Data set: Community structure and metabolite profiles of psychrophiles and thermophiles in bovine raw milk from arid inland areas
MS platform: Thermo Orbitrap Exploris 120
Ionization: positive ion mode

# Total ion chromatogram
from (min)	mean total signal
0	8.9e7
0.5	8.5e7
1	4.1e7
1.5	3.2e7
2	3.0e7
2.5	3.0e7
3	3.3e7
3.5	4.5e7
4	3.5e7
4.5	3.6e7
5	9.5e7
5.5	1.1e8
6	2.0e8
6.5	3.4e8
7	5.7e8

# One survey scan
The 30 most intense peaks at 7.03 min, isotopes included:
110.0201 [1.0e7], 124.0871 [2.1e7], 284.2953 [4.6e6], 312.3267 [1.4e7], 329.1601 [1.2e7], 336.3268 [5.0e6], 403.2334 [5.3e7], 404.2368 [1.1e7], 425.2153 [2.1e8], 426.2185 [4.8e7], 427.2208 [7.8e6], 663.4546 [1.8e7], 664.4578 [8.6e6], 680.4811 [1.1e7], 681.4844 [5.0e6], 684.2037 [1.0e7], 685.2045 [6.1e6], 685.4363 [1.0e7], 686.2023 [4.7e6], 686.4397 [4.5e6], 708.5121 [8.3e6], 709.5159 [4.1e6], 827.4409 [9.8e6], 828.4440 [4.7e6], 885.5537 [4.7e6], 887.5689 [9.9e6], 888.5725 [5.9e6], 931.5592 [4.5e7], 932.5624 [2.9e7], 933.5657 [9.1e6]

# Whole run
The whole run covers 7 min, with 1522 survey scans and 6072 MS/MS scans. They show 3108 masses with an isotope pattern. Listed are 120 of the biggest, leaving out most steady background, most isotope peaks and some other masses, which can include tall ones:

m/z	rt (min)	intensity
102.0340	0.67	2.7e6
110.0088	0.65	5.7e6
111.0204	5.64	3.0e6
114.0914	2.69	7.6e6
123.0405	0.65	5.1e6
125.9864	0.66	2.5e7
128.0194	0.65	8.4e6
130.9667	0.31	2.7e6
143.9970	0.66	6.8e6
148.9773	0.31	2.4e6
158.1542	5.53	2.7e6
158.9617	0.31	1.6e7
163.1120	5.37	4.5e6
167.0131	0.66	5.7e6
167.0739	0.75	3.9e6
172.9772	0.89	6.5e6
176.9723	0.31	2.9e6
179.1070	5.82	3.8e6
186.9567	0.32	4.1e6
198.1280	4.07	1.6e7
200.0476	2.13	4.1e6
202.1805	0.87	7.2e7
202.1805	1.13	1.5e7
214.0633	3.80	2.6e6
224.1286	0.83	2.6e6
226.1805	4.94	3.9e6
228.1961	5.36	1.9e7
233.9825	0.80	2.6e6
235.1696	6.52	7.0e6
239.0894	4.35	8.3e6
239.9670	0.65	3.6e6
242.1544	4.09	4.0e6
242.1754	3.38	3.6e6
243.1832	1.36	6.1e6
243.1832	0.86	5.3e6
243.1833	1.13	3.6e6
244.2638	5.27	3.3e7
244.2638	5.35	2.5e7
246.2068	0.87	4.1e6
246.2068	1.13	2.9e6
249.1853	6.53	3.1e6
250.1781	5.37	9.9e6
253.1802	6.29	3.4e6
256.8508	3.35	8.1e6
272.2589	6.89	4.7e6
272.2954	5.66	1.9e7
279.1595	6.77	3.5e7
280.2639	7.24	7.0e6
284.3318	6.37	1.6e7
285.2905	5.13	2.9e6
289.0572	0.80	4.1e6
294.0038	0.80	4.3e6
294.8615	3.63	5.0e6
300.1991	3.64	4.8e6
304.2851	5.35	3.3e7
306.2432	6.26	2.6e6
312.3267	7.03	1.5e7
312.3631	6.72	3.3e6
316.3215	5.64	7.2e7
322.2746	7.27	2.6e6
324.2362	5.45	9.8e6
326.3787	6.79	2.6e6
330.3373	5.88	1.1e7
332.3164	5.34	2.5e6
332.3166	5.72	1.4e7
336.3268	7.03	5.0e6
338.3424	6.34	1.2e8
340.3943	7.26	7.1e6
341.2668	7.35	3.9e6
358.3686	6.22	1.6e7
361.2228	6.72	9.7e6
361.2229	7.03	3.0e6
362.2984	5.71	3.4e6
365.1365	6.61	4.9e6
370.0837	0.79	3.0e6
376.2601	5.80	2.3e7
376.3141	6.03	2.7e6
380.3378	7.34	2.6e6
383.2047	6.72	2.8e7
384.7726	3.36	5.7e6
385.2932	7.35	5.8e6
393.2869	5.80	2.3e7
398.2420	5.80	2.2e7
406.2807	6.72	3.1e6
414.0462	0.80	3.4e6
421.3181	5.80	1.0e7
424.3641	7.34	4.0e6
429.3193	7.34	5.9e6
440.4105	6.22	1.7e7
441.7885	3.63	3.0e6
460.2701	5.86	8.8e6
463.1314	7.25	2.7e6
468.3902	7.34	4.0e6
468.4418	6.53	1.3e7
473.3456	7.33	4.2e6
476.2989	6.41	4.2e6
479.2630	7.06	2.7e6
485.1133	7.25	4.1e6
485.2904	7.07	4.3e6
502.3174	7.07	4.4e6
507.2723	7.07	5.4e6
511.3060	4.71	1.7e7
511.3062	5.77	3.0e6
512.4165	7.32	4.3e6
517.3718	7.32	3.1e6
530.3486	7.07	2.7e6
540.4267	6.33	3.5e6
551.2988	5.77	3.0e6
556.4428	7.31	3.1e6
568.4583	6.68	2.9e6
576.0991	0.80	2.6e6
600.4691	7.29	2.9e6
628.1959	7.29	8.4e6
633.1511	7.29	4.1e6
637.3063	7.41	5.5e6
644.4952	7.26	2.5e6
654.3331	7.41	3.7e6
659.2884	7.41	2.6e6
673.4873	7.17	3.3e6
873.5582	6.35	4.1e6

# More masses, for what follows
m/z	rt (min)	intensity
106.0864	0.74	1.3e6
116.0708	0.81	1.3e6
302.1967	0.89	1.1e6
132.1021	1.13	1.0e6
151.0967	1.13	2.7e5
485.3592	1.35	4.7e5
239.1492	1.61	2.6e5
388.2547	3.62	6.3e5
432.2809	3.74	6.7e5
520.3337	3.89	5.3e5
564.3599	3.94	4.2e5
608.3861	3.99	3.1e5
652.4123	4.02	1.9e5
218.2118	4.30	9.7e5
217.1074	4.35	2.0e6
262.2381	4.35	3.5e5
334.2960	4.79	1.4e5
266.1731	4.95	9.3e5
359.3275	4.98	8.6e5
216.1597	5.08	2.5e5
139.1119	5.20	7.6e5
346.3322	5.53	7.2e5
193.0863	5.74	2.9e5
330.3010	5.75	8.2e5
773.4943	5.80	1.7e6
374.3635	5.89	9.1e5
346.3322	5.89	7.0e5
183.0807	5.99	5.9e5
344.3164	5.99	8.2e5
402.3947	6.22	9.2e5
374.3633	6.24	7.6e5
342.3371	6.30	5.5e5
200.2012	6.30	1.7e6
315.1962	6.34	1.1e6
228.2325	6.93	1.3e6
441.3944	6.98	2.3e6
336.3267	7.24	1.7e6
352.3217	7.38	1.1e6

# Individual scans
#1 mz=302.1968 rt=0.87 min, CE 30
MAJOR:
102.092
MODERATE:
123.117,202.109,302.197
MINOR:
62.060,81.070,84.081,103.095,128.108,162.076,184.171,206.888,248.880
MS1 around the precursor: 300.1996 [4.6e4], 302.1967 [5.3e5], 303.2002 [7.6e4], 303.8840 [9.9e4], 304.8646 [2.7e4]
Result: [M+H]+ of C15H27NO5; a weak lead is CC1(C)CC(OC(=O)CCC(=O)O)CC(C)(C)N1CCO or something close to it.
Peak formulas, by exact mass: 62.060: C2H8NO+; 81.070: C6H9+; 102.092: C5H12NO+; 123.117: C9H15+; 128.108: C7H14NO+; 162.076: C6H12NO4+; 202.109: C9H16NO4+; 302.197: C15H28NO5+ (precursor)

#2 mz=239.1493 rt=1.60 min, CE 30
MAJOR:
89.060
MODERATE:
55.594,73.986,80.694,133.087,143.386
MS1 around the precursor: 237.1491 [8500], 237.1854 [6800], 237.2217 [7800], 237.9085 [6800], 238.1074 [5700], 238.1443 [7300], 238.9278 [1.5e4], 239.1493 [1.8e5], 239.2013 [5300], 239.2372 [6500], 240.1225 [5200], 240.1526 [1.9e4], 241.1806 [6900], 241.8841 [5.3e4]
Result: Tentatively pentaethylene glycol, OCCOCCOCCOCCOCCO (C10H22O6, [M+H]+).
Peak formulas, by exact mass: 89.060: C4H9O2+; 133.087: C6H13O3+
Chance of each structure for C10H22O6 [M+H]+: pentaethylene glycol, OCCOCCOCCOCCOCCO: 0.59; none of these: 0.41

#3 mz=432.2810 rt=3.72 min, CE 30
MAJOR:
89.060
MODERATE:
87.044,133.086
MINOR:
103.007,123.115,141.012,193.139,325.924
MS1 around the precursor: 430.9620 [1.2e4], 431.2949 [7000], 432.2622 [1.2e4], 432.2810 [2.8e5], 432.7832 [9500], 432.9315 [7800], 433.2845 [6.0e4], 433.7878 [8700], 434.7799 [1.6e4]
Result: Likely Nonaethylene glycol, OCCOCCOCCOCCOCCOCCOCCOCCOCCO (C18H38O10, [M+NH4]+). Likely class: Organooxygen compounds.
Peak formulas, by exact mass: 87.044: C4H7O2+; 89.060: C4H9O2+; 133.086: C6H13O3+
Chance of each structure for C18H38O10 [M+NH4]+: Nonaethylene glycol, OCCOCCOCCOCCOCCOCCOCCOCCOCCO: 0.84; none of these: 0.16

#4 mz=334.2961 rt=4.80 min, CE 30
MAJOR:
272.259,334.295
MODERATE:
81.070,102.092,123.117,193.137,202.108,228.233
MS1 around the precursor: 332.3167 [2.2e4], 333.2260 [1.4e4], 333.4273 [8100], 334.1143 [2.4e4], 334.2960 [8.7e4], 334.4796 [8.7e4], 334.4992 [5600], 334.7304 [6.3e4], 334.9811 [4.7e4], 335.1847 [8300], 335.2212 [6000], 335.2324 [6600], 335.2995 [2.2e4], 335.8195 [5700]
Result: [M+H]+ of C18H39NO4; a weak lead is 2-[2-[decyl-[2-(2-hydroxyethoxy)ethyl]amino]ethoxy]ethanol, CCCCCCCCCCN(CCOCCO)CCOCCO or something close to it. Likely class: Organonitrogen compounds. A better scan would help confirm this. The spectrum may be mixed.
Peak formulas, by exact mass: 81.070: C6H9+; 102.092: C5H12NO+; 123.117: C9H15+; 228.233: C14H30NO+; 272.259: C16H34NO2+; 334.295: C18H40NO4+ (precursor)

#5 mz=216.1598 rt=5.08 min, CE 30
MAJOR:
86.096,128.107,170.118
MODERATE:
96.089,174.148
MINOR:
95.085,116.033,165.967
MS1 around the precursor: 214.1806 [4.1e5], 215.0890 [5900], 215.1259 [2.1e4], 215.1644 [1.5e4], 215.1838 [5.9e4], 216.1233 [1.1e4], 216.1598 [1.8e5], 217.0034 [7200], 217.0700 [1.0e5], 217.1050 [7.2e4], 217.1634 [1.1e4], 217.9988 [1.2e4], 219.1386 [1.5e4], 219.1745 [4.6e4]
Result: C11H21NO3, seen as [M+H]+; assigned to Ethyl 3-(N-butylacetamido)propionate, CCCCN(CCC(=O)OCC)C(C)=O. Likely class: Carboxylic acids and derivatives.
Peak formulas, by exact mass: 86.096: C5H12N+; 95.085: C7H11+; 128.107: C7H14NO+; 170.118: C9H16NO2+
Chance of each structure for C11H21NO3 [M+H]+: Ethyl 3-(N-butylacetamido)propionate, CCCCN(CCC(=O)OCC)C(C)=O: 0.95; none of these: 0.05

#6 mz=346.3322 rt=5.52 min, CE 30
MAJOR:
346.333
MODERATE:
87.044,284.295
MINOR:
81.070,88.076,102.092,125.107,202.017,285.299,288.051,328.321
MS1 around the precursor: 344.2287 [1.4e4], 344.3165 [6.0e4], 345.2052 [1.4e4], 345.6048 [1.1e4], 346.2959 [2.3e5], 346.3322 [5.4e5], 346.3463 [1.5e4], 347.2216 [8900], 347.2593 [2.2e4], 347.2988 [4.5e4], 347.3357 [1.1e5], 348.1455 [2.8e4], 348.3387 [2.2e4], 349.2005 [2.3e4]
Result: [M+H]+ of C20H43NO3; a weak lead is 2-[2-(2-hydroxyethoxy)ethyl-tetradecylamino]ethanol, CCCCCCCCCCCCCCN(CCO)CCOCCO or something close to it. Likely class: Organonitrogen compounds.
Peak formulas, by exact mass: 87.044: C4H7O2+; 88.076: C4H10NO+; 284.295: C18H38NO+; 328.321: C20H42NO2+; 346.333: C20H44NO3+ (precursor)

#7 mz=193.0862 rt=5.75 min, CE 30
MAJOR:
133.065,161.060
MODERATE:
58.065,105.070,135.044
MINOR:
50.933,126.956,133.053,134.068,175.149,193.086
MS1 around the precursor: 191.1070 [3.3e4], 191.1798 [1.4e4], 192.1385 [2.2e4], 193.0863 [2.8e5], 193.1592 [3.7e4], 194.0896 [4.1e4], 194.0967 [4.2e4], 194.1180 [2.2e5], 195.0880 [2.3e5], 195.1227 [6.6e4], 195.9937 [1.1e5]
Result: Likely Sinapyl alcohol, COc1cc(C=CCO)cc(OC)c1O or a close isomer (C11H14O4, [M+H-H2O]+). Likely class: Phenols.
Peak formulas, by exact mass: 105.070: C8H9+; 133.065: C9H9O+; 135.044: C8H7O2+; 161.060: C10H9O2+; 193.086: C11H13O3+ (precursor)
Chance of each structure for C11H14O4 [M+H-H2O]+: Sinapyl alcohol, COc1cc(C=CCO)cc(OC)c1O: 0.35; none of these: 0.65

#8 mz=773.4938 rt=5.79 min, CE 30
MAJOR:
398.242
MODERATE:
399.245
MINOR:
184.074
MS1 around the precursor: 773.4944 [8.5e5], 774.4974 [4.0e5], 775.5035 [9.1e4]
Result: Likely CC(C)(C)C(=O)Nc1cc(NC(=O)C(C)(C)C)cc(NC(=O)C(C)(C)C)c1 (C21H33N3O3, [2M+Na]+). Another ion of the same compound would help confirm this.
Peak formulas, by exact mass: 398.242: C21H33N3NaO3+

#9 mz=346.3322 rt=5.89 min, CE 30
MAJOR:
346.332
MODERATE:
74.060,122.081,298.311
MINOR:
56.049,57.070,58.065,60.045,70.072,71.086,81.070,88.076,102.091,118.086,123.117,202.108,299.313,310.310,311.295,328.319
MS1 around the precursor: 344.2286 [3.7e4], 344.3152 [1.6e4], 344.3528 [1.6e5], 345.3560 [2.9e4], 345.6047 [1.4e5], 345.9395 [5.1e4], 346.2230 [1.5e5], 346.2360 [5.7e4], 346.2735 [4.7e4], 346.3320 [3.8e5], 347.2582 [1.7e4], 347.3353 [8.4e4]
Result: [M+H]+ of C20H43NO3; a weak lead is N,N-bis(2-hydroxyethyl)hexadecan-1-amine oxide, CCCCCCCCCCCCCCCC[N+]([O-])(CCO)CCO or something close to it. Likely class: Organonitrogen compounds. The spectrum may be mixed.
Peak formulas, by exact mass: 56.049: C3H6N+; 57.070: C4H9+; 58.065: C3H8N+; 60.045: C2H6NO+; 71.086: C5H11+; 74.060: C3H8NO+; 81.070: C6H9+; 88.076: C4H10NO+; 102.091: C5H12NO+; 118.086: C5H12NO2+; 122.081: C4H12NO3+; 123.117: C9H15+; 298.311: C19H40NO+; 311.295: C20H39O2+; 346.332: C20H44NO3+ (precursor)

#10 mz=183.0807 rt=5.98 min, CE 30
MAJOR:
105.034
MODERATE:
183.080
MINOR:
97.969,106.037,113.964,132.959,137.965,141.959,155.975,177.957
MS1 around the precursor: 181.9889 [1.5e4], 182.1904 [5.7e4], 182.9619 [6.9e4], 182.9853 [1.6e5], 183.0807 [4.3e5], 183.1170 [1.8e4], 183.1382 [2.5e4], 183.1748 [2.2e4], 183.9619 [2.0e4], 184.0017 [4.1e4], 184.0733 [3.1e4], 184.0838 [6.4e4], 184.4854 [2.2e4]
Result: Likely Benzophenone, O=C(c1ccccc1)c1ccccc1 (C13H10O, [M+H]+). Likely class: Benzene and substituted derivatives. A better scan would help confirm this.
Peak formulas, by exact mass: 105.034: C7H5O+ benzoyl; 183.080: C13H11O+ (precursor)
Chance of each structure for C13H10O [M+H]+: Benzophenone, O=C(c1ccccc1)c1ccccc1: 0.88; none of these: 0.12

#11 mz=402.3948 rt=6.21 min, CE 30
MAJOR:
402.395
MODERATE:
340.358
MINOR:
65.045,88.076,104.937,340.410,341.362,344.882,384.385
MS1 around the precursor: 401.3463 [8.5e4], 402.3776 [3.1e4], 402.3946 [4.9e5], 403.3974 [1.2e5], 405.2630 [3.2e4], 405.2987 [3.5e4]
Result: [M+H]+ of C24H51NO3; a weak lead is 2-[2-(2-hydroxyethoxy)ethyl-octadecylamino]ethanol, CCCCCCCCCCCCCCCCCCN(CCO)CCOCCO or something close to it. Likely class: Organonitrogen compounds.
Peak formulas, by exact mass: 88.076: C4H10NO+; 340.358: C22H46NO+; 384.385: C24H50NO2+; 402.395: C24H52NO3+ (precursor)

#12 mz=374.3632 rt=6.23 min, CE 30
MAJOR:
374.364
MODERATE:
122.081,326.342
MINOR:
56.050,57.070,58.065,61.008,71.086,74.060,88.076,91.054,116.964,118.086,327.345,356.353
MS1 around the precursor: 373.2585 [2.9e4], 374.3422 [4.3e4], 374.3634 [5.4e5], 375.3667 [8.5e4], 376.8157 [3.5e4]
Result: [M+H]+ of C22H47NO3; a weak lead is N,N-bis(2-hydroxyethyl)octadecan-1-amine oxide, CCCCCCCCCCCCCCCCCC[N+]([O-])(CCO)CCO or something close to it. Likely class: Organonitrogen compounds.
Peak formulas, by exact mass: 56.050: C3H6N+; 57.070: C4H9+; 58.065: C3H8N+; 71.086: C5H11+; 74.060: C3H8NO+; 88.076: C4H10NO+; 91.054: C7H7+; 118.086: C5H12NO2+; 122.081: C4H12NO3+; 326.342: C21H44NO+; 356.353: C22H46NO2+; 374.364: C22H48NO3+ (precursor)

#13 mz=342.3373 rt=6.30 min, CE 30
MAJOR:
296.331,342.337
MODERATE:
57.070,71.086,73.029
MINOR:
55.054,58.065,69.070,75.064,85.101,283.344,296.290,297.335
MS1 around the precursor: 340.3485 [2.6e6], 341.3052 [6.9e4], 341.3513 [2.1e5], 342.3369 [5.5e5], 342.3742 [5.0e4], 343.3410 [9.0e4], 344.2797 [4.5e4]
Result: [M+H]+ of C21H43NO2; a weak lead is 2-(octadecylamino)propanoic acid, CCCCCCCCCCCCCCCCCCNC(C)C(=O)O or something close to it. Likely class: Carboxylic acids and derivatives.
Peak formulas, by exact mass: 55.054: C4H7+; 57.070: C4H9+; 58.065: C3H8N+; 69.070: C5H9+; 71.086: C5H11+; 73.029: C3H5O2+; 85.101: C6H13+; 296.331: C20H42N+; 342.337: C21H44NO2+ (precursor)

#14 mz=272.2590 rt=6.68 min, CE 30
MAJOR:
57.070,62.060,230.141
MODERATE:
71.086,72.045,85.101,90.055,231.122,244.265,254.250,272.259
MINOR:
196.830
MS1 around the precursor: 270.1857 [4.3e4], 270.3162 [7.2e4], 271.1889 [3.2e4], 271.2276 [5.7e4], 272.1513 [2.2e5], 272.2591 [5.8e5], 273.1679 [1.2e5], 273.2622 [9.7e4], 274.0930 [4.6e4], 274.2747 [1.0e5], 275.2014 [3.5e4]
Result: Lipid: NAE 14:0 (C16H33NO2, [M+H]+).
Peak formulas, by exact mass: 57.070: C4H9+; 62.060: C2H8NO+; 71.086: C5H11+; 72.045: C3H6NO+; 85.101: C6H13+; 90.055: C3H8NO2+; 272.259: C16H34NO2+ (precursor)

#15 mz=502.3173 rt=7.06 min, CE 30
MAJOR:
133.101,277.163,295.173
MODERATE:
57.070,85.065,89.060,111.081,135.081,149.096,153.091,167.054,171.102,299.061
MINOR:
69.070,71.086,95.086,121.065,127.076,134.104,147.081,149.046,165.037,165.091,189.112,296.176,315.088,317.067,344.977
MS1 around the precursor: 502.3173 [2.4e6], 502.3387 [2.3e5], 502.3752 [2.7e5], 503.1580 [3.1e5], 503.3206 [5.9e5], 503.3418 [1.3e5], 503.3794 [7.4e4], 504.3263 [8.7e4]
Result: Likely CCCc1ccc(C2OC(C(O)CO)C3OC(c4ccc(CCC)cc4)OC(CCC)C3O2)cc1 or a close isomer (C29H40O6, [M+NH4]+).
Peak formulas, by exact mass: 57.070: C4H9+; 69.070: C5H9+; 71.086: C5H11+; 85.065: C5H9O+; 95.086: C7H11+; 111.081: C7H11O+; 121.065: C8H9O+; 127.076: C7H11O2+; 133.101: C10H13+; 135.081: C9H11O+; 147.081: C10H11O+; 149.096: C10H13O+; 153.091: C9H13O2+; 165.091: C10H13O2+; 171.102: C9H15O3+; 189.112: C9H17O4+
Chance of each structure for C29H40O6 [M+NH4]+: CCCc1ccc(C2OC(C(O)CO)C3OC(c4ccc(CCC)cc4)OC(CCC)C3O2)cc1: 0.39; none of these: 0.61

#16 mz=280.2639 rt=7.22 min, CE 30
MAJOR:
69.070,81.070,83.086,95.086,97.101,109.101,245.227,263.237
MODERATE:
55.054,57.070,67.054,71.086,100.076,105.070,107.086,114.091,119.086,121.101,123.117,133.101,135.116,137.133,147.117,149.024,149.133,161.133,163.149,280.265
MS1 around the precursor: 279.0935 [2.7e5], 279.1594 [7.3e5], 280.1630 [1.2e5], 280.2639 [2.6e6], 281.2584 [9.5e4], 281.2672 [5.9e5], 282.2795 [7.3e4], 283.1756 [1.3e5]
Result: A weak lead: FA 18:2 amide, C18H33NO, [M+H]+.
Peak formulas, by exact mass: 55.054: C4H7+; 57.070: C4H9+; 67.054: C5H7+; 69.070: C5H9+; 71.086: C5H11+; 81.070: C6H9+; 83.086: C6H11+; 95.086: C7H11+; 97.101: C7H13+; 100.076: C5H10NO+; 105.070: C8H9+; 107.086: C8H11+; 109.101: C8H13+; 114.091: C6H12NO+; 119.086: C9H11+; 121.101: C9H13+; 123.117: C9H15+; 133.101: C10H13+; 135.116: C10H15+; 137.133: C10H17+; 147.117: C11H15+; 149.133: C11H17+; 163.149: C12H19+; 245.227: C18H29+; 263.237: C18H31O+; 280.265: C18H34NO+ (precursor)

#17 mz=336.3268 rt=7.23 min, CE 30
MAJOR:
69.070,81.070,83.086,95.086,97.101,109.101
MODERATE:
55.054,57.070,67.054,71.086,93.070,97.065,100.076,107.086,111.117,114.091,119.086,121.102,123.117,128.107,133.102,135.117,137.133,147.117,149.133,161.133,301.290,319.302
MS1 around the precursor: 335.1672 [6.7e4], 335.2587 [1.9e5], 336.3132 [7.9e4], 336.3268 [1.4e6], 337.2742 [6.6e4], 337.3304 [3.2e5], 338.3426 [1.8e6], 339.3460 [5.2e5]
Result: A weak lead: FA 22:2 amide, C22H41NO, [M+H]+.
Peak formulas, by exact mass: 55.054: C4H7+; 57.070: C4H9+; 67.054: C5H7+; 69.070: C5H9+; 71.086: C5H11+; 81.070: C6H9+; 83.086: C6H11+; 93.070: C7H9+; 95.086: C7H11+; 97.065: C6H9O+; 97.101: C7H13+; 100.076: C5H10NO+; 107.086: C8H11+; 109.101: C8H13+; 111.117: C8H15+; 114.091: C6H12NO+; 119.086: C9H11+; 121.102: C9H13+; 123.117: C9H15+; 128.107: C7H14NO+; 133.102: C10H13+; 135.117: C10H15+; 137.133: C10H17+; 147.117: C11H15+; 149.133: C11H17+; 161.133: C12H17+; 301.290: C22H37+

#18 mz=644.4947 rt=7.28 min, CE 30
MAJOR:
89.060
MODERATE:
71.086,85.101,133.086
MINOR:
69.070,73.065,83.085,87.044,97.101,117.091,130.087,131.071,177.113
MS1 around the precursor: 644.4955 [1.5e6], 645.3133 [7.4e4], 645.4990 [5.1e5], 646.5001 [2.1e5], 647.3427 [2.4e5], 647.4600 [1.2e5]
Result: [M+NH4]+ of C32H66O11; a weak lead is CCCCCCCCCCCCOCCOCCOCCOCCOCCOCCOCCOCCOCCOCCO or something close to it. Likely class: Organooxygen compounds.
Peak formulas, by exact mass: 71.086: C5H11+; 73.065: C4H9O+; 85.101: C6H13+; 87.044: C4H7O2+; 89.060: C4H9O2+; 117.091: C6H13O2+; 133.086: C6H13O3+; 177.113: C8H17O4+

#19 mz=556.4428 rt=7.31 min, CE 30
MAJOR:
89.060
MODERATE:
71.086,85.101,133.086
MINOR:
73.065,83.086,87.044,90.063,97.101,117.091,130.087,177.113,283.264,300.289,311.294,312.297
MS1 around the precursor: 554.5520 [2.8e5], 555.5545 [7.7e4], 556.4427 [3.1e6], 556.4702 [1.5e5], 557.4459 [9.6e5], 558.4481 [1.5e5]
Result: Likely Octaethylene glycol monododecyl ether, CCCCCCCCCCCCOCCOCCOCCOCCOCCOCCOCCOCCO or a close isomer (C28H58O9, [M+NH4]+). Likely class: Organooxygen compounds.
Peak formulas, by exact mass: 71.086: C5H11+; 73.065: C4H9O+; 85.101: C6H13+; 87.044: C4H7O2+; 89.060: C4H9O2+; 133.086: C6H13O3+; 177.113: C8H17O4+; 283.264: C18H35O2+

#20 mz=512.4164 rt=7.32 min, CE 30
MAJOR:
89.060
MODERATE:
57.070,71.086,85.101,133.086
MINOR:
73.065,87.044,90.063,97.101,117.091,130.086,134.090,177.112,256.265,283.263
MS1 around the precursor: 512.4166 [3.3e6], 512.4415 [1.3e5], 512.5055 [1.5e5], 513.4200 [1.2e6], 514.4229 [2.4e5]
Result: [M+NH4]+ of C26H54O8; a weak lead is Dodecylheptaglycol, CCCCCCCCCCCCOCCOCCOCCOCCOCCOCCOCCO or something close to it. Likely class: Organooxygen compounds.
Peak formulas, by exact mass: 57.070: C4H9+; 71.086: C5H11+; 73.065: C4H9O+; 85.101: C6H13+; 89.060: C4H9O2+; 133.086: C6H13O3+; 177.112: C8H17O4+

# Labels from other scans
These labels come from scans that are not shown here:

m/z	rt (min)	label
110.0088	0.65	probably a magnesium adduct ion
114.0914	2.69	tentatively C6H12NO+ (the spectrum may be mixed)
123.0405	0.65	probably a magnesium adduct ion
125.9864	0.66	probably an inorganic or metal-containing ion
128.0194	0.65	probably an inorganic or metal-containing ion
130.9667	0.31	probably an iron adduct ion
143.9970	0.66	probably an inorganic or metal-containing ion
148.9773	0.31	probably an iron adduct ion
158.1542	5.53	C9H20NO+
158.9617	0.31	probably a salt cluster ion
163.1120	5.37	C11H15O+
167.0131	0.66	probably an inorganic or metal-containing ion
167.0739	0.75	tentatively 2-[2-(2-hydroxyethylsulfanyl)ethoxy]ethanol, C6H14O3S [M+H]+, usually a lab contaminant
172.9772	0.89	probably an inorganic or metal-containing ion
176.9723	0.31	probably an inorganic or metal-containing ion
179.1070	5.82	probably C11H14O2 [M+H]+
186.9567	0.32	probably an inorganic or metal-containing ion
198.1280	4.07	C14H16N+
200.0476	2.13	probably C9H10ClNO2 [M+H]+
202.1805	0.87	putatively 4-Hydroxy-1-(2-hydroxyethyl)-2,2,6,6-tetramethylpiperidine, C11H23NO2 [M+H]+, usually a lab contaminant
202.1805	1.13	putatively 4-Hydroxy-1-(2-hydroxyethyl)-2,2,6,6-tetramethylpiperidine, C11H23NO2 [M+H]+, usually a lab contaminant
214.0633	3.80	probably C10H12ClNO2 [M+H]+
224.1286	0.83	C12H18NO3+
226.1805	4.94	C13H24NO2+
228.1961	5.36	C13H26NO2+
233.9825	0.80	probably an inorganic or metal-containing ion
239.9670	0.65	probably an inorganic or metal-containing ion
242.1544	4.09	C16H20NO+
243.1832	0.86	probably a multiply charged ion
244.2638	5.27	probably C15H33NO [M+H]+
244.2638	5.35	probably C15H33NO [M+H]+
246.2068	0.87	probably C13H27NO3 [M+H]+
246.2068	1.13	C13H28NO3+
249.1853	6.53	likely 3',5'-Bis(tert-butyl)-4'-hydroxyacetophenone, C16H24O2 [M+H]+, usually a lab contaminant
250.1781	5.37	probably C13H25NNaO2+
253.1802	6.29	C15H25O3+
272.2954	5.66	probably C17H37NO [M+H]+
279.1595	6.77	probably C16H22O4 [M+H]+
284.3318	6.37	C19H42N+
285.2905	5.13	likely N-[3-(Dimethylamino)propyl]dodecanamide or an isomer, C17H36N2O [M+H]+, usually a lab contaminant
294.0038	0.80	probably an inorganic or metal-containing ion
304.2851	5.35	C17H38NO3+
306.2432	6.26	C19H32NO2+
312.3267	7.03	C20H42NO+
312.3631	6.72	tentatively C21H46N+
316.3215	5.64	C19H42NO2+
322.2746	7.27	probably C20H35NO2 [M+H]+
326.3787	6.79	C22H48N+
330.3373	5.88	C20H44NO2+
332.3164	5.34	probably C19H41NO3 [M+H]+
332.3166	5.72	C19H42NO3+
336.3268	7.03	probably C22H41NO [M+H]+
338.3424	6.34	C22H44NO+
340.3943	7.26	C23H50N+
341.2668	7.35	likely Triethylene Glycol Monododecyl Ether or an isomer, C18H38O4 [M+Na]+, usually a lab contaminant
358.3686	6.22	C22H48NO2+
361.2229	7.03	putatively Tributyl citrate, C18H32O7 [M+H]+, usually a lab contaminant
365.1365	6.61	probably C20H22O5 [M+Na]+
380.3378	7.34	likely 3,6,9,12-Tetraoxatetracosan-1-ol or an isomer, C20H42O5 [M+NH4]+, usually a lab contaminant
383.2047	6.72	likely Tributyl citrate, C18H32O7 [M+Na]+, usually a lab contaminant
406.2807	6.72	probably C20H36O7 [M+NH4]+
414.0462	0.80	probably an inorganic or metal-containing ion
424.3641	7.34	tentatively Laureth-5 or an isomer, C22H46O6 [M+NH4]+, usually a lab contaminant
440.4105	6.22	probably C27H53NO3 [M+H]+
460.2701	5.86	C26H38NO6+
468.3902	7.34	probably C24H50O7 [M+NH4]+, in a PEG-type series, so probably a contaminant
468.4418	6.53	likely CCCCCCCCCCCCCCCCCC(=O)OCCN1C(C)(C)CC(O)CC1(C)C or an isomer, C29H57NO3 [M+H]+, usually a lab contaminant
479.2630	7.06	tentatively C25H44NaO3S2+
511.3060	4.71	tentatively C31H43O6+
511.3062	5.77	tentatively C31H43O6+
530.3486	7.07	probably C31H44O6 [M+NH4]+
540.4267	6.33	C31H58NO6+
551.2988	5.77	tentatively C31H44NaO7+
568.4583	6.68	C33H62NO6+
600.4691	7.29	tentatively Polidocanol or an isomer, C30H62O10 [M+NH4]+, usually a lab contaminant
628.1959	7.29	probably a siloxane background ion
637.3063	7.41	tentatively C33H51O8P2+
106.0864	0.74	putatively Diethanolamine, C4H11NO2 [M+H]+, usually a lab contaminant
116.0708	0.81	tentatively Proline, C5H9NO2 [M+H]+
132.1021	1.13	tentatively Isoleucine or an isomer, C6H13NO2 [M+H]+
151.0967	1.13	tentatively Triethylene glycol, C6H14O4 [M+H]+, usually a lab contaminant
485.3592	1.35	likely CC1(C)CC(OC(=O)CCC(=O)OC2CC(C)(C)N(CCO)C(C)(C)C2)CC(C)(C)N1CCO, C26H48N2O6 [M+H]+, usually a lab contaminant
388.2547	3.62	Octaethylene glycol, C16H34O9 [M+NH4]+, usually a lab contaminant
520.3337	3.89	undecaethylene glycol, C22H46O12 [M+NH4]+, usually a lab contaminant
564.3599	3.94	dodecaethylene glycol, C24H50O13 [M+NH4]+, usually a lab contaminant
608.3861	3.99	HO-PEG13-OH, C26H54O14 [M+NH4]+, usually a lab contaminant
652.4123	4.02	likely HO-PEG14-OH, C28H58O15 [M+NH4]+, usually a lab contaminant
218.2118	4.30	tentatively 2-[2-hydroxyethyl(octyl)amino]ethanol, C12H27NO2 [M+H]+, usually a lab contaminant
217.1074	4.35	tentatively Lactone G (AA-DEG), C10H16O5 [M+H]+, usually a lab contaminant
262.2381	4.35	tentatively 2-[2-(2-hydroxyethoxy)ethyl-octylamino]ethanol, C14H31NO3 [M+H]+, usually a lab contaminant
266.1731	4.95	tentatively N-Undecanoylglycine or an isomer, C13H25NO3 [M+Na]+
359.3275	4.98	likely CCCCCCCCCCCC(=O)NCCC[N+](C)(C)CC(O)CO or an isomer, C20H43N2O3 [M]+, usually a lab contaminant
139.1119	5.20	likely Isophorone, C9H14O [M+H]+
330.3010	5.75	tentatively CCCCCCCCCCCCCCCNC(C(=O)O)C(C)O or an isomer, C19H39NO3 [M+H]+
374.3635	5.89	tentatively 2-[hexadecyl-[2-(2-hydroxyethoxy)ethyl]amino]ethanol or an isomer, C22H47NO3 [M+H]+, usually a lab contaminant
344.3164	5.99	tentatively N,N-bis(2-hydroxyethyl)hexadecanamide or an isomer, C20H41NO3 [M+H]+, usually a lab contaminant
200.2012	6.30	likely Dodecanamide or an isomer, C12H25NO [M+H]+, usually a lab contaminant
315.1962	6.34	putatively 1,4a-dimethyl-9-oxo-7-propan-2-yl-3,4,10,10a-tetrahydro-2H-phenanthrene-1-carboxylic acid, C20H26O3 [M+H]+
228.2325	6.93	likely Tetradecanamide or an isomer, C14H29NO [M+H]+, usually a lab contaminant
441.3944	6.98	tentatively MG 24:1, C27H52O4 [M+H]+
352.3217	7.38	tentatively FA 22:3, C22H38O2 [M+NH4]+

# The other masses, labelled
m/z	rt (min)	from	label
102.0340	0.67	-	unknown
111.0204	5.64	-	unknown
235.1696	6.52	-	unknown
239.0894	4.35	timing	probably [M+Na]+ of the molecule that gives 217.1074 (tentatively Lactone G (AA-DEG)), usually a lab contaminant
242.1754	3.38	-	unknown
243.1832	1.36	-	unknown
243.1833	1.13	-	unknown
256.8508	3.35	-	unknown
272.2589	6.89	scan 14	NAE 14:0, C16H33NO2 [M+H]+
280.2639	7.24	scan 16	tentatively FA 18:2 amide, C18H33NO [M+H]+
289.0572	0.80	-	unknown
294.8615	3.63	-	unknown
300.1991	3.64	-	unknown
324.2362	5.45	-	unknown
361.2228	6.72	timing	probably [M+H]+ of the molecule that gives 383.2047 (likely Tributyl citrate), usually a lab contaminant
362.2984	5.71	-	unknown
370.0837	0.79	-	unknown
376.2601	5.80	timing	probably [M+H]+ of the molecule that gives 773.4943 (C21H33N3O3), usually a lab contaminant
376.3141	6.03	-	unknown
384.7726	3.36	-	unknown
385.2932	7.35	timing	probably [M+Na]+ of the molecule that gives 380.3378 (likely 3,6,9,12-Tetraoxatetracosan-1-ol or an isomer), usually a lab contaminant
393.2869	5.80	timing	probably [M+NH4]+ of the molecule that gives 773.4943 (C21H33N3O3), usually a lab contaminant
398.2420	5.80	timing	probably [M+Na]+ of the molecule that gives 773.4943 (C21H33N3O3), usually a lab contaminant
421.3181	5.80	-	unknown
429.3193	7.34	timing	probably [M+Na]+ of the molecule that gives 424.3641 (tentatively Laureth-5 or an isomer), usually a lab contaminant
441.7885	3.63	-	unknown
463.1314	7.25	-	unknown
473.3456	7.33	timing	probably [M+Na]+ of the molecule that gives 468.3902 (C24H50O7), in a PEG-type series, so probably a contaminant
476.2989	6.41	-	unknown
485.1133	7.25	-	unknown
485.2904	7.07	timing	probably [M+H]+ of the molecule that gives 502.3174 (C29H40O6)
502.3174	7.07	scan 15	likely CCCc1ccc(C2OC(C(O)CO)C3OC(c4ccc(CCC)cc4)OC(CCC)C3O2)cc1 or an isomer, C29H40O6 [M+NH4]+
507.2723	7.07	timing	probably [M+Na]+ of the molecule that gives 502.3174 (C29H40O6)
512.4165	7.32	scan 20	tentatively Dodecylheptaglycol or an isomer, C26H54O8 [M+NH4]+, usually a lab contaminant
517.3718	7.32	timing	probably [M+Na]+ of the molecule that gives 512.4165 (tentatively Dodecylheptaglycol or an isomer), usually a lab contaminant
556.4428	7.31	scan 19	likely Octaethylene glycol monododecyl ether or an isomer, C28H58O9 [M+NH4]+, usually a lab contaminant
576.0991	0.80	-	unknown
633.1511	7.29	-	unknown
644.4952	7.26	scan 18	tentatively CCCCCCCCCCCCOCCOCCOCCOCCOCCOCCOCCOCCOCCOCCO or an isomer, C32H66O11 [M+NH4]+, usually a lab contaminant
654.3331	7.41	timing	probably [M+NH4]+ of the molecule that gives 637.3063 (tentatively C33H50O8P2)
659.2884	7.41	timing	probably [M+Na]+ of the molecule that gives 637.3063 (tentatively C33H50O8P2)
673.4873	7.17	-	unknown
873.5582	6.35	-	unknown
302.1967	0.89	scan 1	tentatively CC1(C)CC(OC(=O)CCC(=O)O)CC(C)(C)N1CCO or an isomer, C15H27NO5 [M+H]+, usually a lab contaminant
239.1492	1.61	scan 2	tentatively pentaethylene glycol, C10H22O6 [M+H]+, usually a lab contaminant
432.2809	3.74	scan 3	likely Nonaethylene glycol, C18H38O10 [M+NH4]+, usually a lab contaminant
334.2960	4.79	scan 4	tentatively 2-[2-[decyl-[2-(2-hydroxyethoxy)ethyl]amino]ethoxy]ethanol or an isomer, C18H39NO4 [M+H]+ (the spectrum may be mixed), usually a lab contaminant
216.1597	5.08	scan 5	Ethyl 3-(N-butylacetamido)propionate, C11H21NO3 [M+H]+
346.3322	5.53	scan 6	tentatively 2-[2-(2-hydroxyethoxy)ethyl-tetradecylamino]ethanol or an isomer, C20H43NO3 [M+H]+, usually a lab contaminant
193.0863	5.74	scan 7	likely Sinapyl alcohol or an isomer, C11H14O4 [M+H-H2O]+
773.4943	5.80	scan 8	likely CC(C)(C)C(=O)Nc1cc(NC(=O)C(C)(C)C)cc(NC(=O)C(C)(C)C)c1, C21H33N3O3 [2M+Na]+, usually a lab contaminant
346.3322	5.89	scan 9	tentatively N,N-bis(2-hydroxyethyl)hexadecan-1-amine oxide or an isomer, C20H43NO3 [M+H]+ (the spectrum may be mixed), usually a lab contaminant
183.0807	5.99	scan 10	likely Benzophenone, C13H10O [M+H]+, usually a lab contaminant
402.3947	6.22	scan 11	tentatively 2-[2-(2-hydroxyethoxy)ethyl-octadecylamino]ethanol or an isomer, C24H51NO3 [M+H]+, usually a lab contaminant
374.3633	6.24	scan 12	tentatively N,N-bis(2-hydroxyethyl)octadecan-1-amine oxide or an isomer, C22H47NO3 [M+H]+, usually a lab contaminant
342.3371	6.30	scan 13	tentatively 2-(octadecylamino)propanoic acid or an isomer, C21H43NO2 [M+H]+
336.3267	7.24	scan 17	tentatively FA 22:2 amide, C22H41NO [M+H]+, usually a lab contaminant

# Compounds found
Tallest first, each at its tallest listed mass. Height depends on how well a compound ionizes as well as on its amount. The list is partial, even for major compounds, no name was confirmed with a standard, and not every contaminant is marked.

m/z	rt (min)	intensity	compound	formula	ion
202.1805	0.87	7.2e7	putatively 4-Hydroxy-1-(2-hydroxyethyl)-2,2,6,6-tetramethylpiperidine, usually a lab contaminant	C11H23NO2	[M+H]+
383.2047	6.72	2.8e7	likely Tributyl citrate, usually a lab contaminant	C18H32O7	[M+Na]+
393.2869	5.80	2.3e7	likely CC(C)(C)C(=O)Nc1cc(NC(=O)C(C)(C)C)cc(NC(=O)C(C)(C)C)c1, usually a lab contaminant	C21H33N3O3	probably [M+NH4]+
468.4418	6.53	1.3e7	likely CCCCCCCCCCCCCCCCCC(=O)OCCN1C(C)(C)CC(O)CC1(C)C or an isomer, usually a lab contaminant	C29H57NO3	[M+H]+
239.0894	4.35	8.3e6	tentatively Lactone G (AA-DEG), usually a lab contaminant	C10H16O5	probably [M+Na]+
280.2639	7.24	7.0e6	tentatively FA 18:2 amide	C18H33NO	[M+H]+
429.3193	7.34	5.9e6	tentatively Laureth-5 or an isomer, usually a lab contaminant	C22H46O6	probably [M+Na]+
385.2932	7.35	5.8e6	likely 3,6,9,12-Tetraoxatetracosan-1-ol or an isomer, usually a lab contaminant	C20H42O5	probably [M+Na]+
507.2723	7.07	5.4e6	likely CCCc1ccc(C2OC(C(O)CO)C3OC(c4ccc(CCC)cc4)OC(CCC)C3O2)cc1 or an isomer	C29H40O6	probably [M+Na]+
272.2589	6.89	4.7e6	NAE 14:0	C16H33NO2	[M+H]+
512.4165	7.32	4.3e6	tentatively Dodecylheptaglycol or an isomer, usually a lab contaminant	C26H54O8	[M+NH4]+
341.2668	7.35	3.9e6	likely Triethylene Glycol Monododecyl Ether or an isomer, usually a lab contaminant	C18H38O4	[M+Na]+
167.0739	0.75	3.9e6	tentatively 2-[2-(2-hydroxyethylsulfanyl)ethoxy]ethanol, usually a lab contaminant	C6H14O3S	[M+H]+
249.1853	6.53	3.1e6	likely 3',5'-Bis(tert-butyl)-4'-hydroxyacetophenone, usually a lab contaminant	C16H24O2	[M+H]+
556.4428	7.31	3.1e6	likely Octaethylene glycol monododecyl ether or an isomer, usually a lab contaminant	C28H58O9	[M+NH4]+
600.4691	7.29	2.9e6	tentatively Polidocanol or an isomer, usually a lab contaminant	C30H62O10	[M+NH4]+
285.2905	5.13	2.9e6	likely N-[3-(Dimethylamino)propyl]dodecanamide or an isomer, usually a lab contaminant	C17H36N2O	[M+H]+
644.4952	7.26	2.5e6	tentatively CCCCCCCCCCCCOCCOCCOCCOCCOCCOCCOCCOCCOCCOCCO or an isomer, usually a lab contaminant	C32H66O11	[M+NH4]+
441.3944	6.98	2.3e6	tentatively MG 24:1	C27H52O4	[M+H]+
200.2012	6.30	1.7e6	likely Dodecanamide or an isomer, usually a lab contaminant	C12H25NO	[M+H]+
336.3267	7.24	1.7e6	tentatively FA 22:2 amide, usually a lab contaminant	C22H41NO	[M+H]+
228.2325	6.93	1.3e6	likely Tetradecanamide or an isomer, usually a lab contaminant	C14H29NO	[M+H]+
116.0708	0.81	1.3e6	tentatively Proline	C5H9NO2	[M+H]+
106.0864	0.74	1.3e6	putatively Diethanolamine, usually a lab contaminant	C4H11NO2	[M+H]+
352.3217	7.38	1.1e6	tentatively FA 22:3	C22H38O2	[M+NH4]+
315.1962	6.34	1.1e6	putatively 1,4a-dimethyl-9-oxo-7-propan-2-yl-3,4,10,10a-tetrahydro-2H-phenanthrene-1-carboxylic acid	C20H26O3	[M+H]+
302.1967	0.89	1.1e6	tentatively CC1(C)CC(OC(=O)CCC(=O)O)CC(C)(C)N1CCO or an isomer, usually a lab contaminant	C15H27NO5	[M+H]+
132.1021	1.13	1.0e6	tentatively Isoleucine or an isomer	C6H13NO2	[M+H]+
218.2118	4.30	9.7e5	tentatively 2-[2-hydroxyethyl(octyl)amino]ethanol, usually a lab contaminant	C12H27NO2	[M+H]+
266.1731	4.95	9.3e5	tentatively N-Undecanoylglycine or an isomer	C13H25NO3	[M+Na]+
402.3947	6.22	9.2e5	tentatively 2-[2-(2-hydroxyethoxy)ethyl-octadecylamino]ethanol or an isomer, usually a lab contaminant	C24H51NO3	[M+H]+
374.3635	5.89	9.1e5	tentatively 2-[hexadecyl-[2-(2-hydroxyethoxy)ethyl]amino]ethanol or an isomer, usually a lab contaminant	C22H47NO3	[M+H]+
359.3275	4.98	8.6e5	likely CCCCCCCCCCCC(=O)NCCC[N+](C)(C)CC(O)CO or an isomer, usually a lab contaminant	C20H43N2O3	[M]+
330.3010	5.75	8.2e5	tentatively CCCCCCCCCCCCCCCNC(C(=O)O)C(C)O or an isomer	C19H39NO3	[M+H]+
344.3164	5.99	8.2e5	tentatively N,N-bis(2-hydroxyethyl)hexadecanamide or an isomer, usually a lab contaminant	C20H41NO3	[M+H]+
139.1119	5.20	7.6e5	likely Isophorone	C9H14O	[M+H]+
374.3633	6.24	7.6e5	tentatively N,N-bis(2-hydroxyethyl)octadecan-1-amine oxide or an isomer, usually a lab contaminant	C22H47NO3	[M+H]+
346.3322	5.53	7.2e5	tentatively 2-[2-(2-hydroxyethoxy)ethyl-tetradecylamino]ethanol or an isomer, usually a lab contaminant	C20H43NO3	[M+H]+
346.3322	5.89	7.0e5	tentatively N,N-bis(2-hydroxyethyl)hexadecan-1-amine oxide or an isomer (the spectrum may be mixed), usually a lab contaminant	C20H43NO3	[M+H]+
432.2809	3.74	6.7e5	likely Nonaethylene glycol, usually a lab contaminant	C18H38O10	[M+NH4]+
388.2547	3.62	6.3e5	Octaethylene glycol, usually a lab contaminant	C16H34O9	[M+NH4]+
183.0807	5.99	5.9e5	likely Benzophenone, usually a lab contaminant	C13H10O	[M+H]+
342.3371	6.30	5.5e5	tentatively 2-(octadecylamino)propanoic acid or an isomer	C21H43NO2	[M+H]+
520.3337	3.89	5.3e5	undecaethylene glycol, usually a lab contaminant	C22H46O12	[M+NH4]+
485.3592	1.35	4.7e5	likely CC1(C)CC(OC(=O)CCC(=O)OC2CC(C)(C)N(CCO)C(C)(C)C2)CC(C)(C)N1CCO, usually a lab contaminant	C26H48N2O6	[M+H]+
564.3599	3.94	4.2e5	dodecaethylene glycol, usually a lab contaminant	C24H50O13	[M+NH4]+
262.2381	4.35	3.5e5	tentatively 2-[2-(2-hydroxyethoxy)ethyl-octylamino]ethanol, usually a lab contaminant	C14H31NO3	[M+H]+
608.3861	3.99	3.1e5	HO-PEG13-OH, usually a lab contaminant	C26H54O14	[M+NH4]+
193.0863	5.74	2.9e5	likely Sinapyl alcohol or an isomer	C11H14O4	[M+H-H2O]+
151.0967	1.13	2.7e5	tentatively Triethylene glycol, usually a lab contaminant	C6H14O4	[M+H]+
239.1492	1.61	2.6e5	tentatively pentaethylene glycol, usually a lab contaminant	C10H22O6	[M+H]+
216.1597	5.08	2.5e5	Ethyl 3-(N-butylacetamido)propionate	C11H21NO3	[M+H]+
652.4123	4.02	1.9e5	likely HO-PEG14-OH, usually a lab contaminant	C28H58O15	[M+NH4]+
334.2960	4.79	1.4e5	tentatively 2-[2-[decyl-[2-(2-hydroxyethoxy)ethyl]amino]ethoxy]ethanol or an isomer (the spectrum may be mixed), usually a lab contaminant	C18H39NO4	[M+H]+